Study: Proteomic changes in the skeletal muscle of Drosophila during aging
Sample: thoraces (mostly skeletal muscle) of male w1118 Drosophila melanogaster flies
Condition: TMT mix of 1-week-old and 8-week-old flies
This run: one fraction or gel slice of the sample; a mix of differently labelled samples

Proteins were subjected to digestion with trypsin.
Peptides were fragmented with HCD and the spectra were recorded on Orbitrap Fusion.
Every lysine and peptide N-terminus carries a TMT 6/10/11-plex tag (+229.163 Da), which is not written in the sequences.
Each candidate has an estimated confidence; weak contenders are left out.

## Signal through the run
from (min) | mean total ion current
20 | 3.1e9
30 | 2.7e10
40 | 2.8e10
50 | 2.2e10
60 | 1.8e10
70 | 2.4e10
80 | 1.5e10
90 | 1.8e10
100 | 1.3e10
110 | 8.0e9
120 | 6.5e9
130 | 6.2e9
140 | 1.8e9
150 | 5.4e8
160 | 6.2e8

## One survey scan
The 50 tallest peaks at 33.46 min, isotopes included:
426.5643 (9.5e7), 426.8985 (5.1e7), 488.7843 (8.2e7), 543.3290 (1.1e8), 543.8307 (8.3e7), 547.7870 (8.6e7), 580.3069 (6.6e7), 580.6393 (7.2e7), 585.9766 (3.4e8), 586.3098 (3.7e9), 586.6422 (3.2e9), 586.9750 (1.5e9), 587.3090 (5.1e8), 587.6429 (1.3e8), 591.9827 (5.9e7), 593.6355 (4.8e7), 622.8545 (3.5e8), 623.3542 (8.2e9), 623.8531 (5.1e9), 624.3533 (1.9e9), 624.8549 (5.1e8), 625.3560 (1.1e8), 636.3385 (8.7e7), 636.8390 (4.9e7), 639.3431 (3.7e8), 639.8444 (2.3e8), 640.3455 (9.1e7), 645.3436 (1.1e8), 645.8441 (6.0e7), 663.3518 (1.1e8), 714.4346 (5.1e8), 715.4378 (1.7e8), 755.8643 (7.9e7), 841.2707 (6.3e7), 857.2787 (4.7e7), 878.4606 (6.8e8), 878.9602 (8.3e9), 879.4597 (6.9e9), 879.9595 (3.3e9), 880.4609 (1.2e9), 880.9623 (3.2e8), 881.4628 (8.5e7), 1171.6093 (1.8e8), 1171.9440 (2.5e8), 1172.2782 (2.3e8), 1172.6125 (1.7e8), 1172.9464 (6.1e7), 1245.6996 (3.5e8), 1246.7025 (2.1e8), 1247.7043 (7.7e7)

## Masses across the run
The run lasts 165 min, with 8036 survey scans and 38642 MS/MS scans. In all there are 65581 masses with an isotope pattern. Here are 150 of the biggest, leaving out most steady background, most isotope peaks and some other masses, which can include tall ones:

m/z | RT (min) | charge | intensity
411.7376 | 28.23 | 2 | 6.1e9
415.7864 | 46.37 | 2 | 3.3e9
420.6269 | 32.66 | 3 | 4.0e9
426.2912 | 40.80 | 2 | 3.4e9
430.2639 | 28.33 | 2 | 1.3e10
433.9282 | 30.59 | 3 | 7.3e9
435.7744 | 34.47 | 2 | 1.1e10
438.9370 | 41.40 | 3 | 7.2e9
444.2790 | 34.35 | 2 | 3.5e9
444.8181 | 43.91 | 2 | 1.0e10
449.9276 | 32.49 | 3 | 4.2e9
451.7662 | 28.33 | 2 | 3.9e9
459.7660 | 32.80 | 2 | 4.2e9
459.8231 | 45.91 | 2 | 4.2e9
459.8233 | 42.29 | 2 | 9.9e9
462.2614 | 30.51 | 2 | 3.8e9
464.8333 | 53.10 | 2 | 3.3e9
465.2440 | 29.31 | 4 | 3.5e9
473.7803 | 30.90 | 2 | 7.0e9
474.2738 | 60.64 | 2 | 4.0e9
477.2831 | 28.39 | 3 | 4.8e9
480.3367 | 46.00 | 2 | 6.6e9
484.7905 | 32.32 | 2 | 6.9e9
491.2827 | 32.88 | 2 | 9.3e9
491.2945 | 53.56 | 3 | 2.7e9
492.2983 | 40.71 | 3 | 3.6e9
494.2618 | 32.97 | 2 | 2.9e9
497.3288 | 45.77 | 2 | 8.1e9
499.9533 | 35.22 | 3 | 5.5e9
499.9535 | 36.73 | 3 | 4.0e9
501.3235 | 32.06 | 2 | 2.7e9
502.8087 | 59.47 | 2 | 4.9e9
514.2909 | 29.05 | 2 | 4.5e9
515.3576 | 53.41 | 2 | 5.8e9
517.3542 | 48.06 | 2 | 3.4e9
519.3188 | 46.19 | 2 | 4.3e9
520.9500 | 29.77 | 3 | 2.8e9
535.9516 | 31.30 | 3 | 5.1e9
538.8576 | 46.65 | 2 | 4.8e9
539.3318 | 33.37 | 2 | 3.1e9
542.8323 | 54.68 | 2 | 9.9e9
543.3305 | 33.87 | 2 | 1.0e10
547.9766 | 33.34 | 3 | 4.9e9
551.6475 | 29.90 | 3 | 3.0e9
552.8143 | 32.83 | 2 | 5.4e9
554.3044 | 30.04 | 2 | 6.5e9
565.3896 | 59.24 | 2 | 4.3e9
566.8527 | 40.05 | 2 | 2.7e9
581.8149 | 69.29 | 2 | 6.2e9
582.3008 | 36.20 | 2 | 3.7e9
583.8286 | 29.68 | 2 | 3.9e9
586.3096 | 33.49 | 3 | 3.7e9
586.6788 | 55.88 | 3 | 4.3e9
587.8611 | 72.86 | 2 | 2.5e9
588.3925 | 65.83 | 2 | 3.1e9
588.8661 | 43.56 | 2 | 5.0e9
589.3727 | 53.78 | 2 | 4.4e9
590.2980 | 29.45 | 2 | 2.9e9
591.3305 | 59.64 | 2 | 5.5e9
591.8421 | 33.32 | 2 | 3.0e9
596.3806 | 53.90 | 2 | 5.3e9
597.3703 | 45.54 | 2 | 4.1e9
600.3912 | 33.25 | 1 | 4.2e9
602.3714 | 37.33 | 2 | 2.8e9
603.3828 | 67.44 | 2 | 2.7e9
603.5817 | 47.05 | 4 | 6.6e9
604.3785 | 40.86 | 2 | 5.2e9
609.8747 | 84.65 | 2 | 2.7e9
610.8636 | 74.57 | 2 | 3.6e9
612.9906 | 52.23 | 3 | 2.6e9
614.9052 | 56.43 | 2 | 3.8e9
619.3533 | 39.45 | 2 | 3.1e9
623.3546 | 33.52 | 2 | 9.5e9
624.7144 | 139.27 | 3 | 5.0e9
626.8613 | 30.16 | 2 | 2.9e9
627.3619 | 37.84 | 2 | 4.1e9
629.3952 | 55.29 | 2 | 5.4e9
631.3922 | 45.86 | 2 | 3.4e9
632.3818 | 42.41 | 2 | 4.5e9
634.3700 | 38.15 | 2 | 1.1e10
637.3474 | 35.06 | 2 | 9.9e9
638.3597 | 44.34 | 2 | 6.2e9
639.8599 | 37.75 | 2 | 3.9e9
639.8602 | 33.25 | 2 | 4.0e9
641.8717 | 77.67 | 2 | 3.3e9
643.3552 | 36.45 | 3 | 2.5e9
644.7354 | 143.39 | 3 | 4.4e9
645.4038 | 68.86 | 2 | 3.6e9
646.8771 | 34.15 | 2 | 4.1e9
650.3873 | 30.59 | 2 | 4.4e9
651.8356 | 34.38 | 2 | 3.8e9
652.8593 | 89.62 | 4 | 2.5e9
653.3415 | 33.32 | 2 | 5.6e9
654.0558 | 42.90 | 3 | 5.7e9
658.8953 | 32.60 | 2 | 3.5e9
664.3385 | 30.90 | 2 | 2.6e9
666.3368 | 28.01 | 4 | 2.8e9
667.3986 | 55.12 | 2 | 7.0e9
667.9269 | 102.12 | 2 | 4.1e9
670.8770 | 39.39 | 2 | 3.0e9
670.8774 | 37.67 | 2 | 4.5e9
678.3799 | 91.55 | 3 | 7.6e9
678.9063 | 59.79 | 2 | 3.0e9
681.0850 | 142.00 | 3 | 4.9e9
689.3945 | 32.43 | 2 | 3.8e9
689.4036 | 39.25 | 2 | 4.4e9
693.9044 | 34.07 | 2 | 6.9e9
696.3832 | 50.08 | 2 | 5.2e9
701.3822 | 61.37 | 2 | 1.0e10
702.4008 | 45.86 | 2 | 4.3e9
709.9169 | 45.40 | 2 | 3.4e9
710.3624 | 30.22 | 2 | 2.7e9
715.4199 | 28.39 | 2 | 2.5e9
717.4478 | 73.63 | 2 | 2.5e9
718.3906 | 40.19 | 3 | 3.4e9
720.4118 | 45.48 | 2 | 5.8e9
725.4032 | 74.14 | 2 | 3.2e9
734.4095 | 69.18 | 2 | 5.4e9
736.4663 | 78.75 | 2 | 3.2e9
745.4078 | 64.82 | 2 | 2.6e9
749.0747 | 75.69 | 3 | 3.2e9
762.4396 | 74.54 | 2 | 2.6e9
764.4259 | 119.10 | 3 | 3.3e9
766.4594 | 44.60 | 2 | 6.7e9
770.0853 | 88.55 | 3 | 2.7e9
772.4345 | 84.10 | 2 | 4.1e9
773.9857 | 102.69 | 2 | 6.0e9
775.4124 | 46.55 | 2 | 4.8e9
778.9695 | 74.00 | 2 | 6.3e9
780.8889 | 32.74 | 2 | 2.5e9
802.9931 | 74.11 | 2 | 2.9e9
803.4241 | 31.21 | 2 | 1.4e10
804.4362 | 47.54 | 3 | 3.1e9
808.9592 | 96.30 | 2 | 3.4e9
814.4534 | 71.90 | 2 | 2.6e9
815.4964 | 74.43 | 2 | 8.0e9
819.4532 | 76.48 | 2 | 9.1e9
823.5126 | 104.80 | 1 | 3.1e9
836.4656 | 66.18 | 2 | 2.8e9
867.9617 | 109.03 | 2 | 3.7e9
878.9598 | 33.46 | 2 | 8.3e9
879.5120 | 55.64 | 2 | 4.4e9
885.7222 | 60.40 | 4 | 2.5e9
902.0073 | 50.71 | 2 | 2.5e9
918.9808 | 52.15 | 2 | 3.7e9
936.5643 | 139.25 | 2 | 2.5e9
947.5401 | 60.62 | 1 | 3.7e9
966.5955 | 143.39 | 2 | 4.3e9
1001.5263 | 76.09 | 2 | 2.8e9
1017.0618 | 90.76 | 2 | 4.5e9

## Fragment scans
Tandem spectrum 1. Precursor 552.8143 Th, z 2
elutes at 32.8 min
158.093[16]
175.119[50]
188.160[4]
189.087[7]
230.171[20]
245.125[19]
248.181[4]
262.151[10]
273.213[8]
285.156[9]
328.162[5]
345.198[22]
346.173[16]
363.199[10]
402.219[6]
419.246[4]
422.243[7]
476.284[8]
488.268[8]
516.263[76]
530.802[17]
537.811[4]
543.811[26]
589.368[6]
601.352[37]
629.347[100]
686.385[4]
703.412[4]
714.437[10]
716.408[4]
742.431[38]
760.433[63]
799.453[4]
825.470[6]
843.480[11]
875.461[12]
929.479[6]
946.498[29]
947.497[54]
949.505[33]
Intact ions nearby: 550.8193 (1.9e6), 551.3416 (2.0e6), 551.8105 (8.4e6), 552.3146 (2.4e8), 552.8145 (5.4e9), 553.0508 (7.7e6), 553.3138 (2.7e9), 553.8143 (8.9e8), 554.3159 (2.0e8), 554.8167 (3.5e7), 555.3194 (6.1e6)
Labelled peaks: 158.093 -> y(1)-NH3, 175.119 -> y(1), 189.087 -> internal-TS, 230.171 -> whole tag, 245.125 -> y(2)-NH3, 262.151 -> y(2), 285.156 -> internal-GNL, 345.198 -> b(1), 346.173 -> y(3)-NH3, 363.199 -> y(3), 402.219 -> b(2), 476.284 -> y(4), 488.268 -> a(3), 516.263 -> b(3), 543.811 -> prec-H2O++, 589.368 -> y(5), 601.352 -> a(4), 629.347 -> b(4), 686.385 -> y(6)-NH3, 703.412 -> y(6), 714.437 -> a(5), 742.431 -> b(5), 760.433 -> y(7), 825.470 -> b(6)-H2O, 843.480 -> b(6)
Putative peptide: DGNLITSR
Certainty: 50%
Alternatives: DGNIITSR, probability 50%
These differ only by I and L, which have the same mass.
Protein: Protein DJ-1alpha (DJ-1alpha, A1Z9J4) (or a close relative)

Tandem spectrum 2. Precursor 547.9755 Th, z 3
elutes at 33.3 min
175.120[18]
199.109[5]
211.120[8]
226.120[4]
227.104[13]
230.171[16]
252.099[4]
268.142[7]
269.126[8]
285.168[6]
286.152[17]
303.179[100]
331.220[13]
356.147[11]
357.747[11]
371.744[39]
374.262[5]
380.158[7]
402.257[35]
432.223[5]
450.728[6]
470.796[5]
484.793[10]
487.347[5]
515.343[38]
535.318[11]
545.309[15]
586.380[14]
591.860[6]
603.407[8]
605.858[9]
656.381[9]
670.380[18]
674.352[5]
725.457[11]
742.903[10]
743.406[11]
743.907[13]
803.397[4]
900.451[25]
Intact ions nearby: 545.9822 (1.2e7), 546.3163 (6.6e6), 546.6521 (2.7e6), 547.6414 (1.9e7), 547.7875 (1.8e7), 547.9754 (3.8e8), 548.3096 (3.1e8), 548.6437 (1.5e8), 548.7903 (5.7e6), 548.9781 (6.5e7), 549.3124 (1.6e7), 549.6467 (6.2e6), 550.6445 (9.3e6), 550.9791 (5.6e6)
Labelled peaks: 175.120 -> y(1), 199.109 -> internal-PE-CO, 227.104 -> internal-PE, 230.171 -> whole tag, 285.168 -> y(2)-H2O, 286.152 -> y(2)-NH3, 303.179 -> y(2), 331.220 -> b(1), 356.147 -> internal-PEE, 371.744 -> b(5)++, 374.262 -> a(2), 402.257 -> b(2), 432.223 -> y(3), 450.728 -> y(7)++, 484.793 -> b(7)++, 487.347 -> a(3), 515.343 -> b(3), 545.309 -> y(4), 586.380 -> b(4), 605.858 -> b(9)++, 670.380 -> b(10)++, 674.352 -> y(5), 725.457 -> b(5)-NH3, 803.397 -> y(6), 900.451 -> y(7)
Putative peptide: TALARPEELEQR
Certainty: 99%
Protein: NADH dehydrogenase [ubiquinone] iron-sulfur protein 4, mitochondrial (ND-18, Q9VWI0)

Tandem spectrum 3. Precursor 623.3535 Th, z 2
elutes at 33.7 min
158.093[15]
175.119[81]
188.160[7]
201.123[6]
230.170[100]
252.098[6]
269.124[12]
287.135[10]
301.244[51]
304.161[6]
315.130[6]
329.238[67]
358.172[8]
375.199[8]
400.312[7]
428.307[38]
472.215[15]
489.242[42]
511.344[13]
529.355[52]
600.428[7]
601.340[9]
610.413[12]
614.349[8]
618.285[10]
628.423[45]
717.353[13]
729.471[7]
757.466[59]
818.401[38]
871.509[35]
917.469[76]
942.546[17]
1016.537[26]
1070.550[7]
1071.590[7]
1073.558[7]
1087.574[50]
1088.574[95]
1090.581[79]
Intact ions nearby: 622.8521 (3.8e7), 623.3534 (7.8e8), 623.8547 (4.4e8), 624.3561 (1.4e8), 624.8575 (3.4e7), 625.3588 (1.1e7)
Labelled peaks: 158.093 -> y(1)-NH3, 175.119 -> y(1), 201.123 -> internal-VT, 230.170 -> whole tag, 287.135 -> y(2)-NH3, 301.244 -> a(1), 304.161 -> y(2), 315.130 -> internal-ENA, 329.238 -> b(1), 358.172 -> y(3)-NH3, 375.199 -> y(3), 400.312 -> a(2), 428.307 -> b(2), 472.215 -> y(4)-NH3, 489.242 -> y(4), 511.344 -> b(3)-H2O, 529.355 -> b(3), 600.428 -> a(4), 610.413 -> b(4)-H2O, 614.349 -> prec-H2O++, 618.285 -> y(5), 628.423 -> b(4), 717.353 -> y(6), 729.471 -> a(5), 757.466 -> b(5), 818.401 -> y(7), 871.509 -> b(6), 917.469 -> y(8), 942.546 -> b(7), 1071.590 -> b(8)
Putative peptide: VVTVENAER
Certainty: 99%
Protein: Isocitrate dehydrogenase (NAD(+)) 3 non-catalytic subunit gamma, isoform A (Idh3g, Q8MT18)

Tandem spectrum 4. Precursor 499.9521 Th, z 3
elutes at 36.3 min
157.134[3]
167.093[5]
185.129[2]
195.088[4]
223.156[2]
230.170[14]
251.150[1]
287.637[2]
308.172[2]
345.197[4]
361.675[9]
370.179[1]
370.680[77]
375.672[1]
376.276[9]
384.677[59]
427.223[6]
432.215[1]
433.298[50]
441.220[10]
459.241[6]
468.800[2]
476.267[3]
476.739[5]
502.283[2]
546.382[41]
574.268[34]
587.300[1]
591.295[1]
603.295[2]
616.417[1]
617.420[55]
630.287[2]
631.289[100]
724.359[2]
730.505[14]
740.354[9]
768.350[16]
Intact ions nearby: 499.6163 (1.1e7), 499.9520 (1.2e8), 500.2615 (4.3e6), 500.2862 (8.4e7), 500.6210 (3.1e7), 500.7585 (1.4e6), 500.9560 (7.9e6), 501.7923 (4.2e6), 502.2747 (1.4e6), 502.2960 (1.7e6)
Labelled peaks: 157.134 -> internal-LA-CO, 167.093 -> internal-GH-CO, 185.129 -> internal-LA, 195.088 -> internal-GH, 223.156 -> internal-HL-CO, 230.170 -> whole tag, 251.150 -> internal-HL, 308.172 -> internal-GHL, 345.197 -> b(1), 375.672 -> b(5)-H2O++, 376.276 -> y(1), 384.677 -> b(5)++, 432.215 -> b(6)-H2O++, 433.298 -> y(2), 441.220 -> b(6)++, 459.241 -> b(2), 476.739 -> b(7)++, 546.382 -> y(3), 574.268 -> b(3), 603.295 -> a(4), 617.420 -> y(4), 631.289 -> b(4), 730.505 -> y(5), 740.354 -> a(5), 768.350 -> b(5)
Putative peptide: DNDGHLALGK
Certainty: 99%
Protein: Glutathione S-transferase S1 (GstS1, P41043)

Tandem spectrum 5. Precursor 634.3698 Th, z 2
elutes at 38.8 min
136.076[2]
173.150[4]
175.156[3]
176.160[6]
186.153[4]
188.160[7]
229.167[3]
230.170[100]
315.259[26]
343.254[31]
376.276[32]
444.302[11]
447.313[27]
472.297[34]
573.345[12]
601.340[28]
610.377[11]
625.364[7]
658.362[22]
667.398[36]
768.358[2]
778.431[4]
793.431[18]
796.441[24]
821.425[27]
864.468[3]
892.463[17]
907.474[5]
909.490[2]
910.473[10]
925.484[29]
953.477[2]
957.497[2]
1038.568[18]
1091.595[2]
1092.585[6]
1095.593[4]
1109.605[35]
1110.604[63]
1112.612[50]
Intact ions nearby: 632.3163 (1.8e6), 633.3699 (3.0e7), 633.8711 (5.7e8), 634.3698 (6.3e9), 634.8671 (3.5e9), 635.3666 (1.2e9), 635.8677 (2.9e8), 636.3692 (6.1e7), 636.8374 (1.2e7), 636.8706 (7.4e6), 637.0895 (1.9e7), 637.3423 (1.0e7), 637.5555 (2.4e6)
Labelled peaks: 136.076 -> imm. Y, 230.170 -> whole tag, 315.259 -> a(1), 343.254 -> b(1), 376.276 -> y(1), 444.302 -> a(2), 447.313 -> y(2), 472.297 -> b(2), 573.345 -> a(3), 601.340 -> b(3), 610.377 -> y(3), 625.364 -> prec-H2O++, 658.362 -> b(4), 667.398 -> y(4), 778.431 -> y(5)-H2O, 793.431 -> a(5), 796.441 -> y(5), 821.425 -> b(5), 864.468 -> a(6), 892.463 -> b(6), 907.474 -> y(6)-H2O, 925.484 -> y(6)
Putative peptide: LEEGYAK
Certainty: 99%
Protein: Arginine kinase 1 (Argk1, P48610)

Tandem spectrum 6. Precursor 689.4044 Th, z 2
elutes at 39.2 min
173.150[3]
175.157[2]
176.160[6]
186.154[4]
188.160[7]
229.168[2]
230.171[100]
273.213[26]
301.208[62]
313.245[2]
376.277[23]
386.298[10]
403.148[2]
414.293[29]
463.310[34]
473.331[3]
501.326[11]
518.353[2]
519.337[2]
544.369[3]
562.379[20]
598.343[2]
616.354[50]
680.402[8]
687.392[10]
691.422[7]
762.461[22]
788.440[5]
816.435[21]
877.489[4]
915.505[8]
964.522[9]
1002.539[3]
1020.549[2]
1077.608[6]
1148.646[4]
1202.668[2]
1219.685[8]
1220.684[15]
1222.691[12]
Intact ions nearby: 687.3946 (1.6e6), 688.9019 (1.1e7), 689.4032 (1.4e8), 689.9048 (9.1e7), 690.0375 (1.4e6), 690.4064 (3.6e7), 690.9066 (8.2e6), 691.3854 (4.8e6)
Labelled peaks: 230.171 -> whole tag, 273.213 -> a(1), 301.208 -> b(1), 376.277 -> y(1), 386.298 -> a(2), 403.148 -> internal-SDAE, 414.293 -> b(2), 463.310 -> y(2), 473.331 -> a(3), 501.326 -> b(3), 544.369 -> y(3)-H2O, 562.379 -> y(3), 598.343 -> b(4)-H2O, 616.354 -> b(4), 680.402 -> prec-H2O++, 687.392 -> b(5), 691.422 -> y(4), 762.461 -> y(5), 788.440 -> a(6), 816.435 -> b(6), 877.489 -> y(6), 915.505 -> b(7), 964.522 -> y(7), 1002.539 -> b(8), 1077.608 -> y(8)
Putative peptide: ALSDAEVSK
Certainty: 99%
Protein: Heat shock 70 kDa protein cognate 5 (Hsc70-5, P29845)

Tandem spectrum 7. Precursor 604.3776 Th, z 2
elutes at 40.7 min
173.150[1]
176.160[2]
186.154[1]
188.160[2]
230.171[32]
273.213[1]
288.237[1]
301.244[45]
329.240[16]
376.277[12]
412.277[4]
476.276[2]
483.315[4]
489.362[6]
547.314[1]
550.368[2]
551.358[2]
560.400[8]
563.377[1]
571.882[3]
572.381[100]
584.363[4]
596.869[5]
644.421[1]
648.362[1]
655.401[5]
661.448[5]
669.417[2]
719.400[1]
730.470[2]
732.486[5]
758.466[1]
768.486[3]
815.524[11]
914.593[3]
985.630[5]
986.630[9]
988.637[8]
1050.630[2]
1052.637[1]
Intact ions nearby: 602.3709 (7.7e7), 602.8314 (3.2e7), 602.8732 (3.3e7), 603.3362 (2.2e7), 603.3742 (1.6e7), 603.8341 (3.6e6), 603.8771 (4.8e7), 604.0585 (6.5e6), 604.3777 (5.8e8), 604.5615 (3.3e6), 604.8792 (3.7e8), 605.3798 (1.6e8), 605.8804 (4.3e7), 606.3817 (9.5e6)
Labelled peaks: 230.171 -> whole tag, 301.244 -> a(1), 329.240 -> b(1), 376.277 -> y(1), 412.277 -> b(2)-CH4SO, 476.276 -> b(2), 483.315 -> b(3)-CH4SO, 489.362 -> y(2), 547.314 -> b(3), 560.400 -> y(3), 572.381 -> prec-CH4SO++, 584.363 -> b(4)-CH4SO, 644.421 -> y(4)-NH3, 648.362 -> b(4), 655.401 -> b(5)-CH4SO, 661.448 -> y(4), 719.400 -> b(5), 732.486 -> y(5), 768.486 -> b(6)-CH4SO, 815.524 -> y(6)-CH4SO
Putative peptide: VM(ox)ATALK
Certainty: 99%
Protein: ATP synthase subunit O, mitochondrial (ATPsynO, Q24439)

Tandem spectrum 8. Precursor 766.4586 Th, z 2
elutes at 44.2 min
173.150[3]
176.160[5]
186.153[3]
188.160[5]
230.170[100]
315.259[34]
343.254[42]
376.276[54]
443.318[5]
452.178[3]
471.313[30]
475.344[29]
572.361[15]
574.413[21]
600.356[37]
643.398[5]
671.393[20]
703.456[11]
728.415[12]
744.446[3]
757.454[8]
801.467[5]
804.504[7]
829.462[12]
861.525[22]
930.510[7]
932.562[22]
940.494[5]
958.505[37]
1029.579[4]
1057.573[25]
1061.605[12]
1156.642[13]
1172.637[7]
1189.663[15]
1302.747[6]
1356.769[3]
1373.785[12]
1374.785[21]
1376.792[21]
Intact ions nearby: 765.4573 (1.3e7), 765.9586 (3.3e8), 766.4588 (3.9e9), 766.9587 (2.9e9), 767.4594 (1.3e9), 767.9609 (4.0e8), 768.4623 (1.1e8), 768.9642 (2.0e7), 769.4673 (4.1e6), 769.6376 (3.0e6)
Labelled peaks: 230.170 -> whole tag, 315.259 -> a(1), 343.254 -> b(1), 376.276 -> y(1), 443.318 -> a(2), 471.313 -> b(2), 475.344 -> y(2), 572.361 -> a(3), 574.413 -> y(3), 600.356 -> b(3), 643.398 -> a(4), 671.393 -> b(4), 703.456 -> y(4), 728.415 -> b(5), 757.454 -> prec-H2O++, 801.467 -> a(6), 804.504 -> y(5), 829.462 -> b(6), 861.525 -> y(6), 930.510 -> a(7), 932.562 -> y(7), 940.494 -> b(7)-H2O, 958.505 -> b(7), 1029.579 -> a(8), 1057.573 -> b(8), 1061.605 -> y(8), 1156.642 -> b(9), 1172.637 -> y(9)-NH3, 1189.663 -> y(9)
Putative peptide: IQEAGTEVVK
Certainty: 99%
Protein: Malate dehydrogenase, mitochondrial (Mdh2, Q9VEB1)

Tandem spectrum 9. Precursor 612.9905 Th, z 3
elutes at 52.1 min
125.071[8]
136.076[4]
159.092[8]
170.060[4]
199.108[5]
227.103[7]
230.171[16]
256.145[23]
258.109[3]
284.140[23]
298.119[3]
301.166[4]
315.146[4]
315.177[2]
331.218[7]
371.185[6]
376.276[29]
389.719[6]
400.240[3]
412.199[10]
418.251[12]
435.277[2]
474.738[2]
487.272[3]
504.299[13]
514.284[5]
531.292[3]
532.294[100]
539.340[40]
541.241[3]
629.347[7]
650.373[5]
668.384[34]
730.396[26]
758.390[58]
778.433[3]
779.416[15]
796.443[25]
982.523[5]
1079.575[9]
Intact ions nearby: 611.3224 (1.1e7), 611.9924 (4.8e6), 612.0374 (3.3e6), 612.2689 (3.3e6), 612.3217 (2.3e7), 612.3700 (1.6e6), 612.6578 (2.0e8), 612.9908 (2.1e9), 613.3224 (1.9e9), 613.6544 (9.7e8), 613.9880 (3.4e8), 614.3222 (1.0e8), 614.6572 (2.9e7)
Labelled peaks: 136.076 -> imm. Y, 159.092 -> imm. W, 199.108 -> internal-PE-CO, 227.103 -> internal-PE, 230.171 -> whole tag, 256.145 -> internal-PW-CO, 258.109 -> internal-QE, 284.140 -> internal-PW, 315.146 -> internal-WQ, 331.218 -> b(1), 376.276 -> y(1), 389.719 -> y(4)-H2O++, 400.240 -> b(2)-H2O, 412.199 -> internal-PWQ, 418.251 -> b(2), 504.299 -> a(3), 514.284 -> b(3)-H2O, 531.292 -> y(6)-H2O++, 532.294 -> b(3), 539.340 -> y(2), 541.241 -> internal-EPWQ, 629.347 -> b(4), 650.373 -> y(3)-H2O, 668.384 -> y(3), 730.396 -> a(5), 758.390 -> b(5), 778.433 -> y(4)-H2O, 779.416 -> y(4)-NH3, 796.443 -> y(4), 982.523 -> y(5), 1079.575 -> y(6)
Putative peptide: TSNPEPWQEYK
Certainty: 99%
Protein: GEO09626p1 (ND-MLRQ, Q8SYJ2)

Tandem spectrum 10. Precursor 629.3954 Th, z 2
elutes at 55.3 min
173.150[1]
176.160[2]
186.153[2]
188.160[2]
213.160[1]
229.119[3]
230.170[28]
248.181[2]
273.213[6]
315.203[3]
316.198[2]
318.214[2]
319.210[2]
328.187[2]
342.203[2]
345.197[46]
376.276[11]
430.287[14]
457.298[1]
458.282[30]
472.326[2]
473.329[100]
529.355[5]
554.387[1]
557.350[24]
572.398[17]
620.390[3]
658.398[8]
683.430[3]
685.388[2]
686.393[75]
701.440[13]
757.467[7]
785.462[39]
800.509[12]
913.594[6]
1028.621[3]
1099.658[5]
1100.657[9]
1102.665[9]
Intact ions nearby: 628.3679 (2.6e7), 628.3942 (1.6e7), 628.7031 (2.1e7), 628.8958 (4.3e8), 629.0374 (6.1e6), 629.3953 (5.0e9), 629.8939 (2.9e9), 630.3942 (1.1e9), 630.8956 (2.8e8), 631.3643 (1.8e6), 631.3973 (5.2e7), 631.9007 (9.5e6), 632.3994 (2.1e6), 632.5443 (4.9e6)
Labelled peaks: 213.160 -> internal-IV, 229.119 -> internal-VE, 230.170 -> whole tag, 328.187 -> internal-VEV, 342.203 -> internal-IVE, 345.197 -> b(1), 376.276 -> y(1), 430.287 -> a(2), 457.298 -> y(6)++, 458.282 -> b(2), 473.329 -> y(2), 529.355 -> a(3), 554.387 -> y(3)-H2O, 557.350 -> b(3), 572.398 -> y(3), 620.390 -> prec-H2O++, 658.398 -> a(4), 683.430 -> y(4)-H2O, 686.393 -> b(4), 701.440 -> y(4), 757.467 -> a(5), 785.462 -> b(5), 800.509 -> y(5), 913.594 -> y(6)
Putative peptide: DIVEVPK
Certainty: 99%
Protein: NADH dehydrogenase (ubiquinone) 23 kDa subunit (ND-23, Q9VF27)

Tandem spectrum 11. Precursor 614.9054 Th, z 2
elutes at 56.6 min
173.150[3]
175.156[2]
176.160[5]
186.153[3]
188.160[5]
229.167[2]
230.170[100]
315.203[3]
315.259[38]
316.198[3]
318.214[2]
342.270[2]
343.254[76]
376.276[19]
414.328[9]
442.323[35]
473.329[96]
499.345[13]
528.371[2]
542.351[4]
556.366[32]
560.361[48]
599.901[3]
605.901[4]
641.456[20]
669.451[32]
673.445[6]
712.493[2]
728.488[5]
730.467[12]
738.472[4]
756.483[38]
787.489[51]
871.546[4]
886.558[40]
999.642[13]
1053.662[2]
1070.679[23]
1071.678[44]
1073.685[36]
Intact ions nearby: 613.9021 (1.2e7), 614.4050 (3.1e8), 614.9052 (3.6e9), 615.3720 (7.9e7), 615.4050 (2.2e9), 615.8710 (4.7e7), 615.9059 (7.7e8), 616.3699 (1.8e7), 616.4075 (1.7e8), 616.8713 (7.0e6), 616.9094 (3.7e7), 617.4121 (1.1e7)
Labelled peaks: 230.170 -> whole tag, 315.259 -> a(1), 343.254 -> b(1), 376.276 -> y(1), 414.328 -> a(2), 442.323 -> b(2), 473.329 -> y(2), 499.345 -> b(3), 528.371 -> a(4), 542.351 -> y(3)-H2O, 556.366 -> b(4), 560.361 -> y(3), 605.901 -> prec-H2O++, 641.456 -> a(5), 669.451 -> b(5), 673.445 -> y(4), 728.488 -> a(6), 730.467 -> y(5), 738.472 -> b(6)-H2O, 756.483 -> b(6), 787.489 -> y(6), 886.558 -> y(7)
Putative peptide: LVGGISPK
Certainty: 99%
Protein: Succinate--CoA ligase [ADP/GDP-forming] subunit alpha, mitochondrial (Scsalpha1, Q94522)

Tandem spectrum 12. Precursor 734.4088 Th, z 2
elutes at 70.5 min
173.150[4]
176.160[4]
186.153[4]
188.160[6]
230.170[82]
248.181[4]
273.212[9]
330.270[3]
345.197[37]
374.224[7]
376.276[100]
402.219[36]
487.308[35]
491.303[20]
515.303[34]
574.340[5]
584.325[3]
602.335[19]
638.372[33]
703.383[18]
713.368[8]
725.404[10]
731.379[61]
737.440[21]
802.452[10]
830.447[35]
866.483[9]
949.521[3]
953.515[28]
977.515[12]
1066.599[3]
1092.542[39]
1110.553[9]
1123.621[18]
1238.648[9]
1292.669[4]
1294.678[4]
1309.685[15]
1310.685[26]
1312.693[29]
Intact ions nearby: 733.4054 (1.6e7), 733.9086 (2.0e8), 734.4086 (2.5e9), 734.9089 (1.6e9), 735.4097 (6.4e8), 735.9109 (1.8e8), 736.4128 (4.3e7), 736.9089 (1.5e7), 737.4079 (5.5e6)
Labelled peaks: 230.170 -> whole tag, 345.197 -> b(1), 374.224 -> a(2), 376.276 -> y(1), 402.219 -> b(2), 487.308 -> a(3), 491.303 -> y(2), 515.303 -> b(3), 574.340 -> a(4), 584.325 -> b(4)-H2O, 602.335 -> b(4), 638.372 -> y(3), 703.383 -> a(5), 713.368 -> b(5)-H2O, 725.404 -> prec-H2O++, 731.379 -> b(5), 737.440 -> y(4), 802.452 -> a(6), 830.447 -> b(6), 866.483 -> y(5), 949.521 -> a(7), 953.515 -> y(6), 977.515 -> b(7), 1066.599 -> y(7), 1092.542 -> b(8), 1123.621 -> y(8)
Putative peptide: DGISEVFDK
Certainty: 99%
Protein: Aconitate hydratase, mitochondrial (mAcon1, Q9VIE8)

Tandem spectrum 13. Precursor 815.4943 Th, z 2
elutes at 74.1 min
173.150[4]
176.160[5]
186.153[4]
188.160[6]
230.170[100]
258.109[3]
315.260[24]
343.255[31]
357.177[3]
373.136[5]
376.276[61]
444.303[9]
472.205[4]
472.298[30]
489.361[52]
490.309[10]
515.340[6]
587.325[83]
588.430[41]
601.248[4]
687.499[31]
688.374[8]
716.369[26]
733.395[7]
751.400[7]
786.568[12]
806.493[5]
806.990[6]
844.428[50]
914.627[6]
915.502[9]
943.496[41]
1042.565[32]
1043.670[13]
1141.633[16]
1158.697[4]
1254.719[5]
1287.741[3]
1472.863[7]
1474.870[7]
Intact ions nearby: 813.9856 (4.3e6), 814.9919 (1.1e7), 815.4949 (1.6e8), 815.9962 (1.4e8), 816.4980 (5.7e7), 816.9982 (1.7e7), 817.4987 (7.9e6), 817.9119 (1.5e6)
Labelled peaks: 230.170 -> whole tag, 258.109 -> internal-EQ, 315.260 -> a(1), 343.255 -> b(1), 357.177 -> internal-EQV, 373.136 -> internal-DEQ, 376.276 -> y(1), 444.303 -> a(2), 472.205 -> internal-DEQV, 472.298 -> b(2), 489.361 -> y(2), 587.325 -> b(3), 588.430 -> y(3), 687.499 -> y(4), 688.374 -> a(4), 716.369 -> b(4), 786.568 -> y(5), 806.493 -> prec-H2O++, 806.990 -> prec-NH3++, 844.428 -> b(5), 914.627 -> y(6), 915.502 -> a(6), 943.496 -> b(6), 1042.565 -> b(7), 1043.670 -> y(7), 1141.633 -> b(8), 1158.697 -> y(8), 1254.719 -> b(9), 1287.741 -> y(9)
Putative peptide: LEDEQVVVLK
Certainty: 99%
Protein: Myosin heavy chain, muscle (Mhc, P05661)

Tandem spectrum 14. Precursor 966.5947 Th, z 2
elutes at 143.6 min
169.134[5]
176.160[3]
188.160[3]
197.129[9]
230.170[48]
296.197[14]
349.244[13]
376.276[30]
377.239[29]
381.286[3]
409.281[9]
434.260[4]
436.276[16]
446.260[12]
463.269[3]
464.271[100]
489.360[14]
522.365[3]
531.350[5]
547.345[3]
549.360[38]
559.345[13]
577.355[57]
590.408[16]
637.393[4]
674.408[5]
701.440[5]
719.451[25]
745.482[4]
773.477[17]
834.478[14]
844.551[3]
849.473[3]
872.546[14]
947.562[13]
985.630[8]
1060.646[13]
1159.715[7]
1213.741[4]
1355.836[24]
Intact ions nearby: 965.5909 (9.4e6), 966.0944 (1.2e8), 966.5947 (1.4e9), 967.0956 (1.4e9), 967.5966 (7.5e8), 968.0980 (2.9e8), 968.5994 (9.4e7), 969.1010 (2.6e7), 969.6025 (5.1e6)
Labelled peaks: 169.134 -> internal-PV-CO, 197.129 -> internal-PV, 230.170 -> whole tag, 296.197 -> internal-PVV, 349.244 -> a(1), 376.276 -> y(1), 377.239 -> b(1), 409.281 -> internal-IPVV, 436.276 -> a(2), 446.260 -> b(2)-H2O, 464.271 -> b(2), 489.360 -> y(2), 522.365 -> internal-PVVLL, 549.360 -> a(3), 559.345 -> b(3)-H2O, 577.355 -> b(3), 590.408 -> y(3), 637.393 -> internal-PVVLLD, 674.408 -> b(4), 701.440 -> y(4)-H2O, 719.451 -> y(4), 745.482 -> a(5), 773.477 -> b(5), 834.478 -> y(5), 844.551 -> a(6), 872.546 -> b(6), 947.562 -> y(6), 985.630 -> b(7), 1060.646 -> y(7), 1159.715 -> y(8), 1213.741 -> b(9), 1355.836 -> y(10)
Putative peptide: FSIPVVLLDETLK
Certainty: 99%
Protein: Calcium-transporting ATPase sarcoplasmic/endoplasmic reticulum type (SERCA, P22700)

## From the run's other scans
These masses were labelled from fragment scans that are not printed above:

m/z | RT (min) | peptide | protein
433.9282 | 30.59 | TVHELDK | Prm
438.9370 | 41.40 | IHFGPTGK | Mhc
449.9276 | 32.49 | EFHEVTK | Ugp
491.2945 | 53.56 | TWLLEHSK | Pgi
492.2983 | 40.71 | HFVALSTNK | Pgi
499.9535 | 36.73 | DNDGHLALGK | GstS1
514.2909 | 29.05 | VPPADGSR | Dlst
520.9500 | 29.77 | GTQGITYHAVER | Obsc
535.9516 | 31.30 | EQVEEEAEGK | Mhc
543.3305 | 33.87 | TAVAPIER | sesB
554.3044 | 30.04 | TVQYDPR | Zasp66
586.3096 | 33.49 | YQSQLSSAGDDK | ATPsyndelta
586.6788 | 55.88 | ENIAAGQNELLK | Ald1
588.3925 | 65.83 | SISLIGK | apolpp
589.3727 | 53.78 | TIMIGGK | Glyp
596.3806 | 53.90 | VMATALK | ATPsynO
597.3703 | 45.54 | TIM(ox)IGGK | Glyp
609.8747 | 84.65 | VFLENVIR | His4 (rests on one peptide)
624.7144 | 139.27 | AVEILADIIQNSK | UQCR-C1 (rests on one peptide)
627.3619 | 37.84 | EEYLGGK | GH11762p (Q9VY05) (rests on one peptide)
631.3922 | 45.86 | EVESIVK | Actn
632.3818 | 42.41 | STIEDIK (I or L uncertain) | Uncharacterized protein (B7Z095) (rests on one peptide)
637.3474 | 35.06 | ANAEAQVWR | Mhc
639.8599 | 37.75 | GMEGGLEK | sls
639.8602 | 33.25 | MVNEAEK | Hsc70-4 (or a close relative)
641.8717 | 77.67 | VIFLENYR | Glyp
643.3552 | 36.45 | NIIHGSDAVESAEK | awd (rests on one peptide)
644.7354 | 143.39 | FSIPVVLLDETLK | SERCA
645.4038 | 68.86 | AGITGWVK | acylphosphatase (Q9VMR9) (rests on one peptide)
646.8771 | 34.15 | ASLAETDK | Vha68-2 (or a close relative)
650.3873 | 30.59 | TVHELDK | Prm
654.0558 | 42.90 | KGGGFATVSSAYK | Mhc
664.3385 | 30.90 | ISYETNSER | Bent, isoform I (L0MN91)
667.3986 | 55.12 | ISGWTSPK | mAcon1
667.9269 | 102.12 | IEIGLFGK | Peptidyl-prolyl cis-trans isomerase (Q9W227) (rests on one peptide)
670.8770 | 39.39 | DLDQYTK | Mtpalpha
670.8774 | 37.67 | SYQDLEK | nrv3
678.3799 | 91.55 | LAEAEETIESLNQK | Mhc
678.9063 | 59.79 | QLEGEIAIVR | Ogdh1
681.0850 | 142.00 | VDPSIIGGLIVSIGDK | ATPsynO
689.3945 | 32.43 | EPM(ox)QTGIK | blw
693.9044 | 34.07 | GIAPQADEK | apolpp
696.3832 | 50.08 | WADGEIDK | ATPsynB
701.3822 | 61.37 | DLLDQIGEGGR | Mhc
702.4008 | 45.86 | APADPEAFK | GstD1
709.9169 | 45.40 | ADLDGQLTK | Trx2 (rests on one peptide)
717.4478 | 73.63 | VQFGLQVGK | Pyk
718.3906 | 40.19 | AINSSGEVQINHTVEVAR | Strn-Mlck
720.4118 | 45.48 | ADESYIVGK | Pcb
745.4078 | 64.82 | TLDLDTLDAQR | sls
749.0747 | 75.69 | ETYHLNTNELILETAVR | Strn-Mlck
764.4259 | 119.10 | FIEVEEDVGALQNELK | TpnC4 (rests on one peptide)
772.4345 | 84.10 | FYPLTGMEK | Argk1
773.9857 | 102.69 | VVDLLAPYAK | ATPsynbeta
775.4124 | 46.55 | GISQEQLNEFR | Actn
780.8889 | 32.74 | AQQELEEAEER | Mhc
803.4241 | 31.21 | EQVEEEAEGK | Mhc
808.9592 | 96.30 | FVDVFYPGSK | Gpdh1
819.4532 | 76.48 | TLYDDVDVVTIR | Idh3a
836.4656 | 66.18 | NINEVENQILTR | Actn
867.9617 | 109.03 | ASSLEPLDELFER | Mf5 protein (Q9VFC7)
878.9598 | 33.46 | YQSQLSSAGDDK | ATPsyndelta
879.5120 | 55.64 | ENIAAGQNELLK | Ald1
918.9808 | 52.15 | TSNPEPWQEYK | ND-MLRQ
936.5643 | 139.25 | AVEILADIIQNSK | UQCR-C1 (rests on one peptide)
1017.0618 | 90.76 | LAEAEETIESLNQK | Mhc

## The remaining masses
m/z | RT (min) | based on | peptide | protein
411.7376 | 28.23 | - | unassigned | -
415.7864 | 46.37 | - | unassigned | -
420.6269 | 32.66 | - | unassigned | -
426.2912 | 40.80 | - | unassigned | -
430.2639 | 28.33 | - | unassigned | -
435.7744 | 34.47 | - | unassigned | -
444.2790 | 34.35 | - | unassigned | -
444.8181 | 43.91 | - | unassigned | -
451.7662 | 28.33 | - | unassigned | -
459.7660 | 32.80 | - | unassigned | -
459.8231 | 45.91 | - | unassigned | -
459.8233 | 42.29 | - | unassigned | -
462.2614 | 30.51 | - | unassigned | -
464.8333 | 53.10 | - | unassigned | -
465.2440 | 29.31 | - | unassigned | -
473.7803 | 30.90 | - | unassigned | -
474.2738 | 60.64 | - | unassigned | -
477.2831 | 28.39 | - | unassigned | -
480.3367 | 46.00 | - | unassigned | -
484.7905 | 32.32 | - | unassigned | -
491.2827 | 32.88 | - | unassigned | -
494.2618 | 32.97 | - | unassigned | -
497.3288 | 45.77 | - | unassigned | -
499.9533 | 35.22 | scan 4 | DNDGHLALGK | GstS1
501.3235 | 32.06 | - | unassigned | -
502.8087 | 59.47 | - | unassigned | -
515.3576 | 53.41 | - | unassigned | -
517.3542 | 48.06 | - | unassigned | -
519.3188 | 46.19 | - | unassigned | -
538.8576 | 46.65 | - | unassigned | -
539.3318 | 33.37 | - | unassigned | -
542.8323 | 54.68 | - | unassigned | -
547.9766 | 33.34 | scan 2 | TALARPEELEQR | ND-18
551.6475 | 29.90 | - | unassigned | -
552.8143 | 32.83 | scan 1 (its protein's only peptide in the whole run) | DGNLITSR (I or L uncertain) | DJ-1alpha (or a close relative) (rests on one peptide)
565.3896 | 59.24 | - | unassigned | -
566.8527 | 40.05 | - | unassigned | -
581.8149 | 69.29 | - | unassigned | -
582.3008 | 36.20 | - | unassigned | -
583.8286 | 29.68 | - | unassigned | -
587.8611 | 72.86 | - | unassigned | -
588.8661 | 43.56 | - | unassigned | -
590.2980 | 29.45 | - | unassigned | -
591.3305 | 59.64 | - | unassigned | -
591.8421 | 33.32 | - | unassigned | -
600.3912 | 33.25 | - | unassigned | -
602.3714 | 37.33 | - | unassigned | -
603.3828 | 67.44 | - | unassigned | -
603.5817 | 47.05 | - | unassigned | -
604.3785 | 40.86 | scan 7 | VM(ox)ATALK | ATPsynO
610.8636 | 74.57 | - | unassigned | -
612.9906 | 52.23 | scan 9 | TSNPEPWQEYK | ND-MLRQ
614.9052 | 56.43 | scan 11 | LVGGISPK | Scsalpha1
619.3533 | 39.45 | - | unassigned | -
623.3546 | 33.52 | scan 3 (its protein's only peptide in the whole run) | VVTVENAER | Idh3g (rests on one peptide)
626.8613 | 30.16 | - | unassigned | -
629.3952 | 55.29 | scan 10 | DIVEVPK | ND-23
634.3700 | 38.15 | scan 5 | LEEGYAK | Argk1
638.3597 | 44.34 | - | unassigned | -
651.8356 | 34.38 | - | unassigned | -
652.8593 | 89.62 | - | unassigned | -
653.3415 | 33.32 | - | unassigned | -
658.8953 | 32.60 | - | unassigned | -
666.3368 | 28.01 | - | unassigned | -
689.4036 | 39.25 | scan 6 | ALSDAEVSK | Hsc70-5
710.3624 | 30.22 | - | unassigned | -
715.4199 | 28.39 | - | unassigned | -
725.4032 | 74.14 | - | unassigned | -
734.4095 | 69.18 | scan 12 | DGISEVFDK | mAcon1
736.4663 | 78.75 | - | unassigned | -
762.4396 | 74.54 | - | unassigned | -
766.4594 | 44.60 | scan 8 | IQEAGTEVVK | Mdh2
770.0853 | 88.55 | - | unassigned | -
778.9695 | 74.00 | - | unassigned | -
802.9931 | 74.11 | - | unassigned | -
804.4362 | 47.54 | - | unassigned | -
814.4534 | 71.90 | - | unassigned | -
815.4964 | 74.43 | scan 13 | LEDEQVVVLK | Mhc
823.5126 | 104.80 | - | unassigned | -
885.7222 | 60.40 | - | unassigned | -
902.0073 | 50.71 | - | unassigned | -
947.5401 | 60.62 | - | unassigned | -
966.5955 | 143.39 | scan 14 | FSIPVVLLDETLK | SERCA
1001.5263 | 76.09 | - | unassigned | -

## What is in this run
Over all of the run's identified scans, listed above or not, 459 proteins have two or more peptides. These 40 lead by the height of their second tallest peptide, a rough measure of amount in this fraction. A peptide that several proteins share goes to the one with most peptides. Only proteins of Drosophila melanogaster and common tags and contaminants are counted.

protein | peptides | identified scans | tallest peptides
Myosin heavy chain, muscle (Mhc, P05661) | 52 | 374 | 1.4e10 1.0e10 9.9e9
Aconitate hydratase, mitochondrial (mAcon1, Q9VIE8) | 6 | 42 | 7.0e9 5.4e9 4.3e7
ATP synthase subunit O, mitochondrial (ATPsynO, Q24439) | 4 | 88 | 5.3e9 4.9e9 3.1e8
Arginine kinase 1 (Argk1, P48610) | 5 | 136 | 1.1e10 4.1e9 1.8e8
Heat shock 70 kDa protein cognate 4 (Hsc70-4, P11147) | 3 | 18 | 4.0e9 3.7e9 1.1e9
Alpha-actinin, sarcomeric (Actn, P18091) | 8 | 39 | 4.8e9 3.4e9 2.8e9
Glycogen phosphorylase (Glyp, Q9XTL9) | 7 | 134 | 4.4e9 3.3e9 2.0e9
Stretchin-Mlck, isoform R (Strn-Mlck, A1ZA73) | 8 | 66 | 3.4e9 3.2e9 2.0e9
Apolipophorins (apolpp, Q9V496) | 13 | 32 | 6.9e9 3.1e9 1.7e9
Glucose-6-phosphate isomerase (Pgi, P52029) | 3 | 8 | 3.6e9 2.7e9 2.6e7
Titin (sls, Q9I7U4) | 34 | 130 | 3.9e9 2.6e9 2.3e9
Heat shock 70 kDa protein cognate 5 (Hsc70-5, P29845) | 5 | 8 | 4.4e9 2.1e9 4.7e7
Protein Obscurin (Obsc, A8DYP0) | 10 | 22 | 2.8e9 1.9e9 9.4e8
Pyruvate carboxylase (Pcb, Q0E9E2) | 3 | 9 | 5.8e9 1.9e9 6.0e8
Calcium-transporting ATPase sarcoplasmic/endoplasmic reticulum type (SERCA, P22700) | 9 | 376 | 4.4e9 1.8e9 1.5e9
Bent, isoform I (bt, L0MN91) | 23 | 47 | 2.6e9 1.8e9 1.3e9
Paramyosin, long form (Prm, P35415) | 10 | 15 | 7.3e9 1.7e9 2.0e8
Neuropeptide-like 2 (Nplp2, Q9VU58) | 4 | 18 | 1.8e9 1.6e9 7.4e8
Vinculin (Vinc, O46037) | 3 | 7 | 1.6e9 1.6e9 1.5e8
Glycogen debranching enzyme (CG9485-RB, C7LAB1) | 4 | 5 | 2.3e9 1.6e9 1.0e9
dihydrolipoyllysine-residue acetyltransferase (Dlat, Q9VM14) | 2 | 16 | 1.9e9 1.5e9
ATP synthase subunit beta, mitochondrial (ATPsynbeta, Q05825) | 11 | 104 | 6.0e9 1.3e9 2.8e8
RH51979p (CG1648, Q8IGD2) | 2 | 7 | 2.5e9 1.2e9
Glycerol-3-phosphate dehydrogenase [NAD(+)], cytoplasmic (Gpdh1, P13706) | 3 | 37 | 3.4e9 1.1e9 5.1e7
Short stop, isoform H (shot, A1Z9J3) | 12 | 36 | 1.5e9 1.1e9 5.7e8
FI04632p (nrv3, Q7JS69) | 2 | 14 | 4.5e9 1.1e9
Cytochrome c1, heme protein, mitochondrial (Cyt-c1, Q9VRL0) | 2 | 4 | 2.0e9 1.1e9
Tubulin beta-1 chain (betaTub56D, Q24560) (or a close relative) | 3 | 122 | 1.2e9 1.0e9 1.8e8
Serine hydroxymethyltransferase (Shmt, Q9W457) | 3 | 3 | 1.1e9 1.0e9 7.6e6
Glutamate dehydrogenase, mitochondrial (Gdh, P54385) | 3 | 57 | 1.5e9 8.9e8 1.3e7
Phosphoglycerate mutase (Pgam1, Q9VAN7) | 2 | 56 | 1.2e9 8.7e8
Protein bangles and beads (bnb, P29746) | 4 | 10 | 1.4e9 8.6e8 5.7e8
BcDNA.GH08860 (Tps1, Q9Y119) | 2 | 4 | 1.5e9 8.6e8
Stress-induced-phosphoprotein 1 (Stip1, Q9VPN5) | 2 | 7 | 8.8e8 8.4e8
Calcium-transporting ATPase (PMCA, E6EK18) | 2 | 7 | 1.7e9 8.4e8
Voltage-dependent anion-selective channel (porin, Q94920) | 4 | 6 | 1.4e9 8.4e8 4.1e7
Hulk, isoform F (hlk, E1JGY6) | 5 | 59 | 2.0e9 8.3e8 7.1e8
NADH dehydrogenase [ubiquinone] iron-sulfur protein 4, mitochondrial (ND-18, Q9VWI0) | 2 | 16 | 4.9e9 8.2e8
Spectrin alpha chain (alpha-Spec, P13395) | 12 | 37 | 1.2e9 7.8e8 7.4e8
Muscle-specific protein 300 kDa (Msp300, M9MRD1) | 26 | 48 | 8.8e8 7.7e8 4.1e8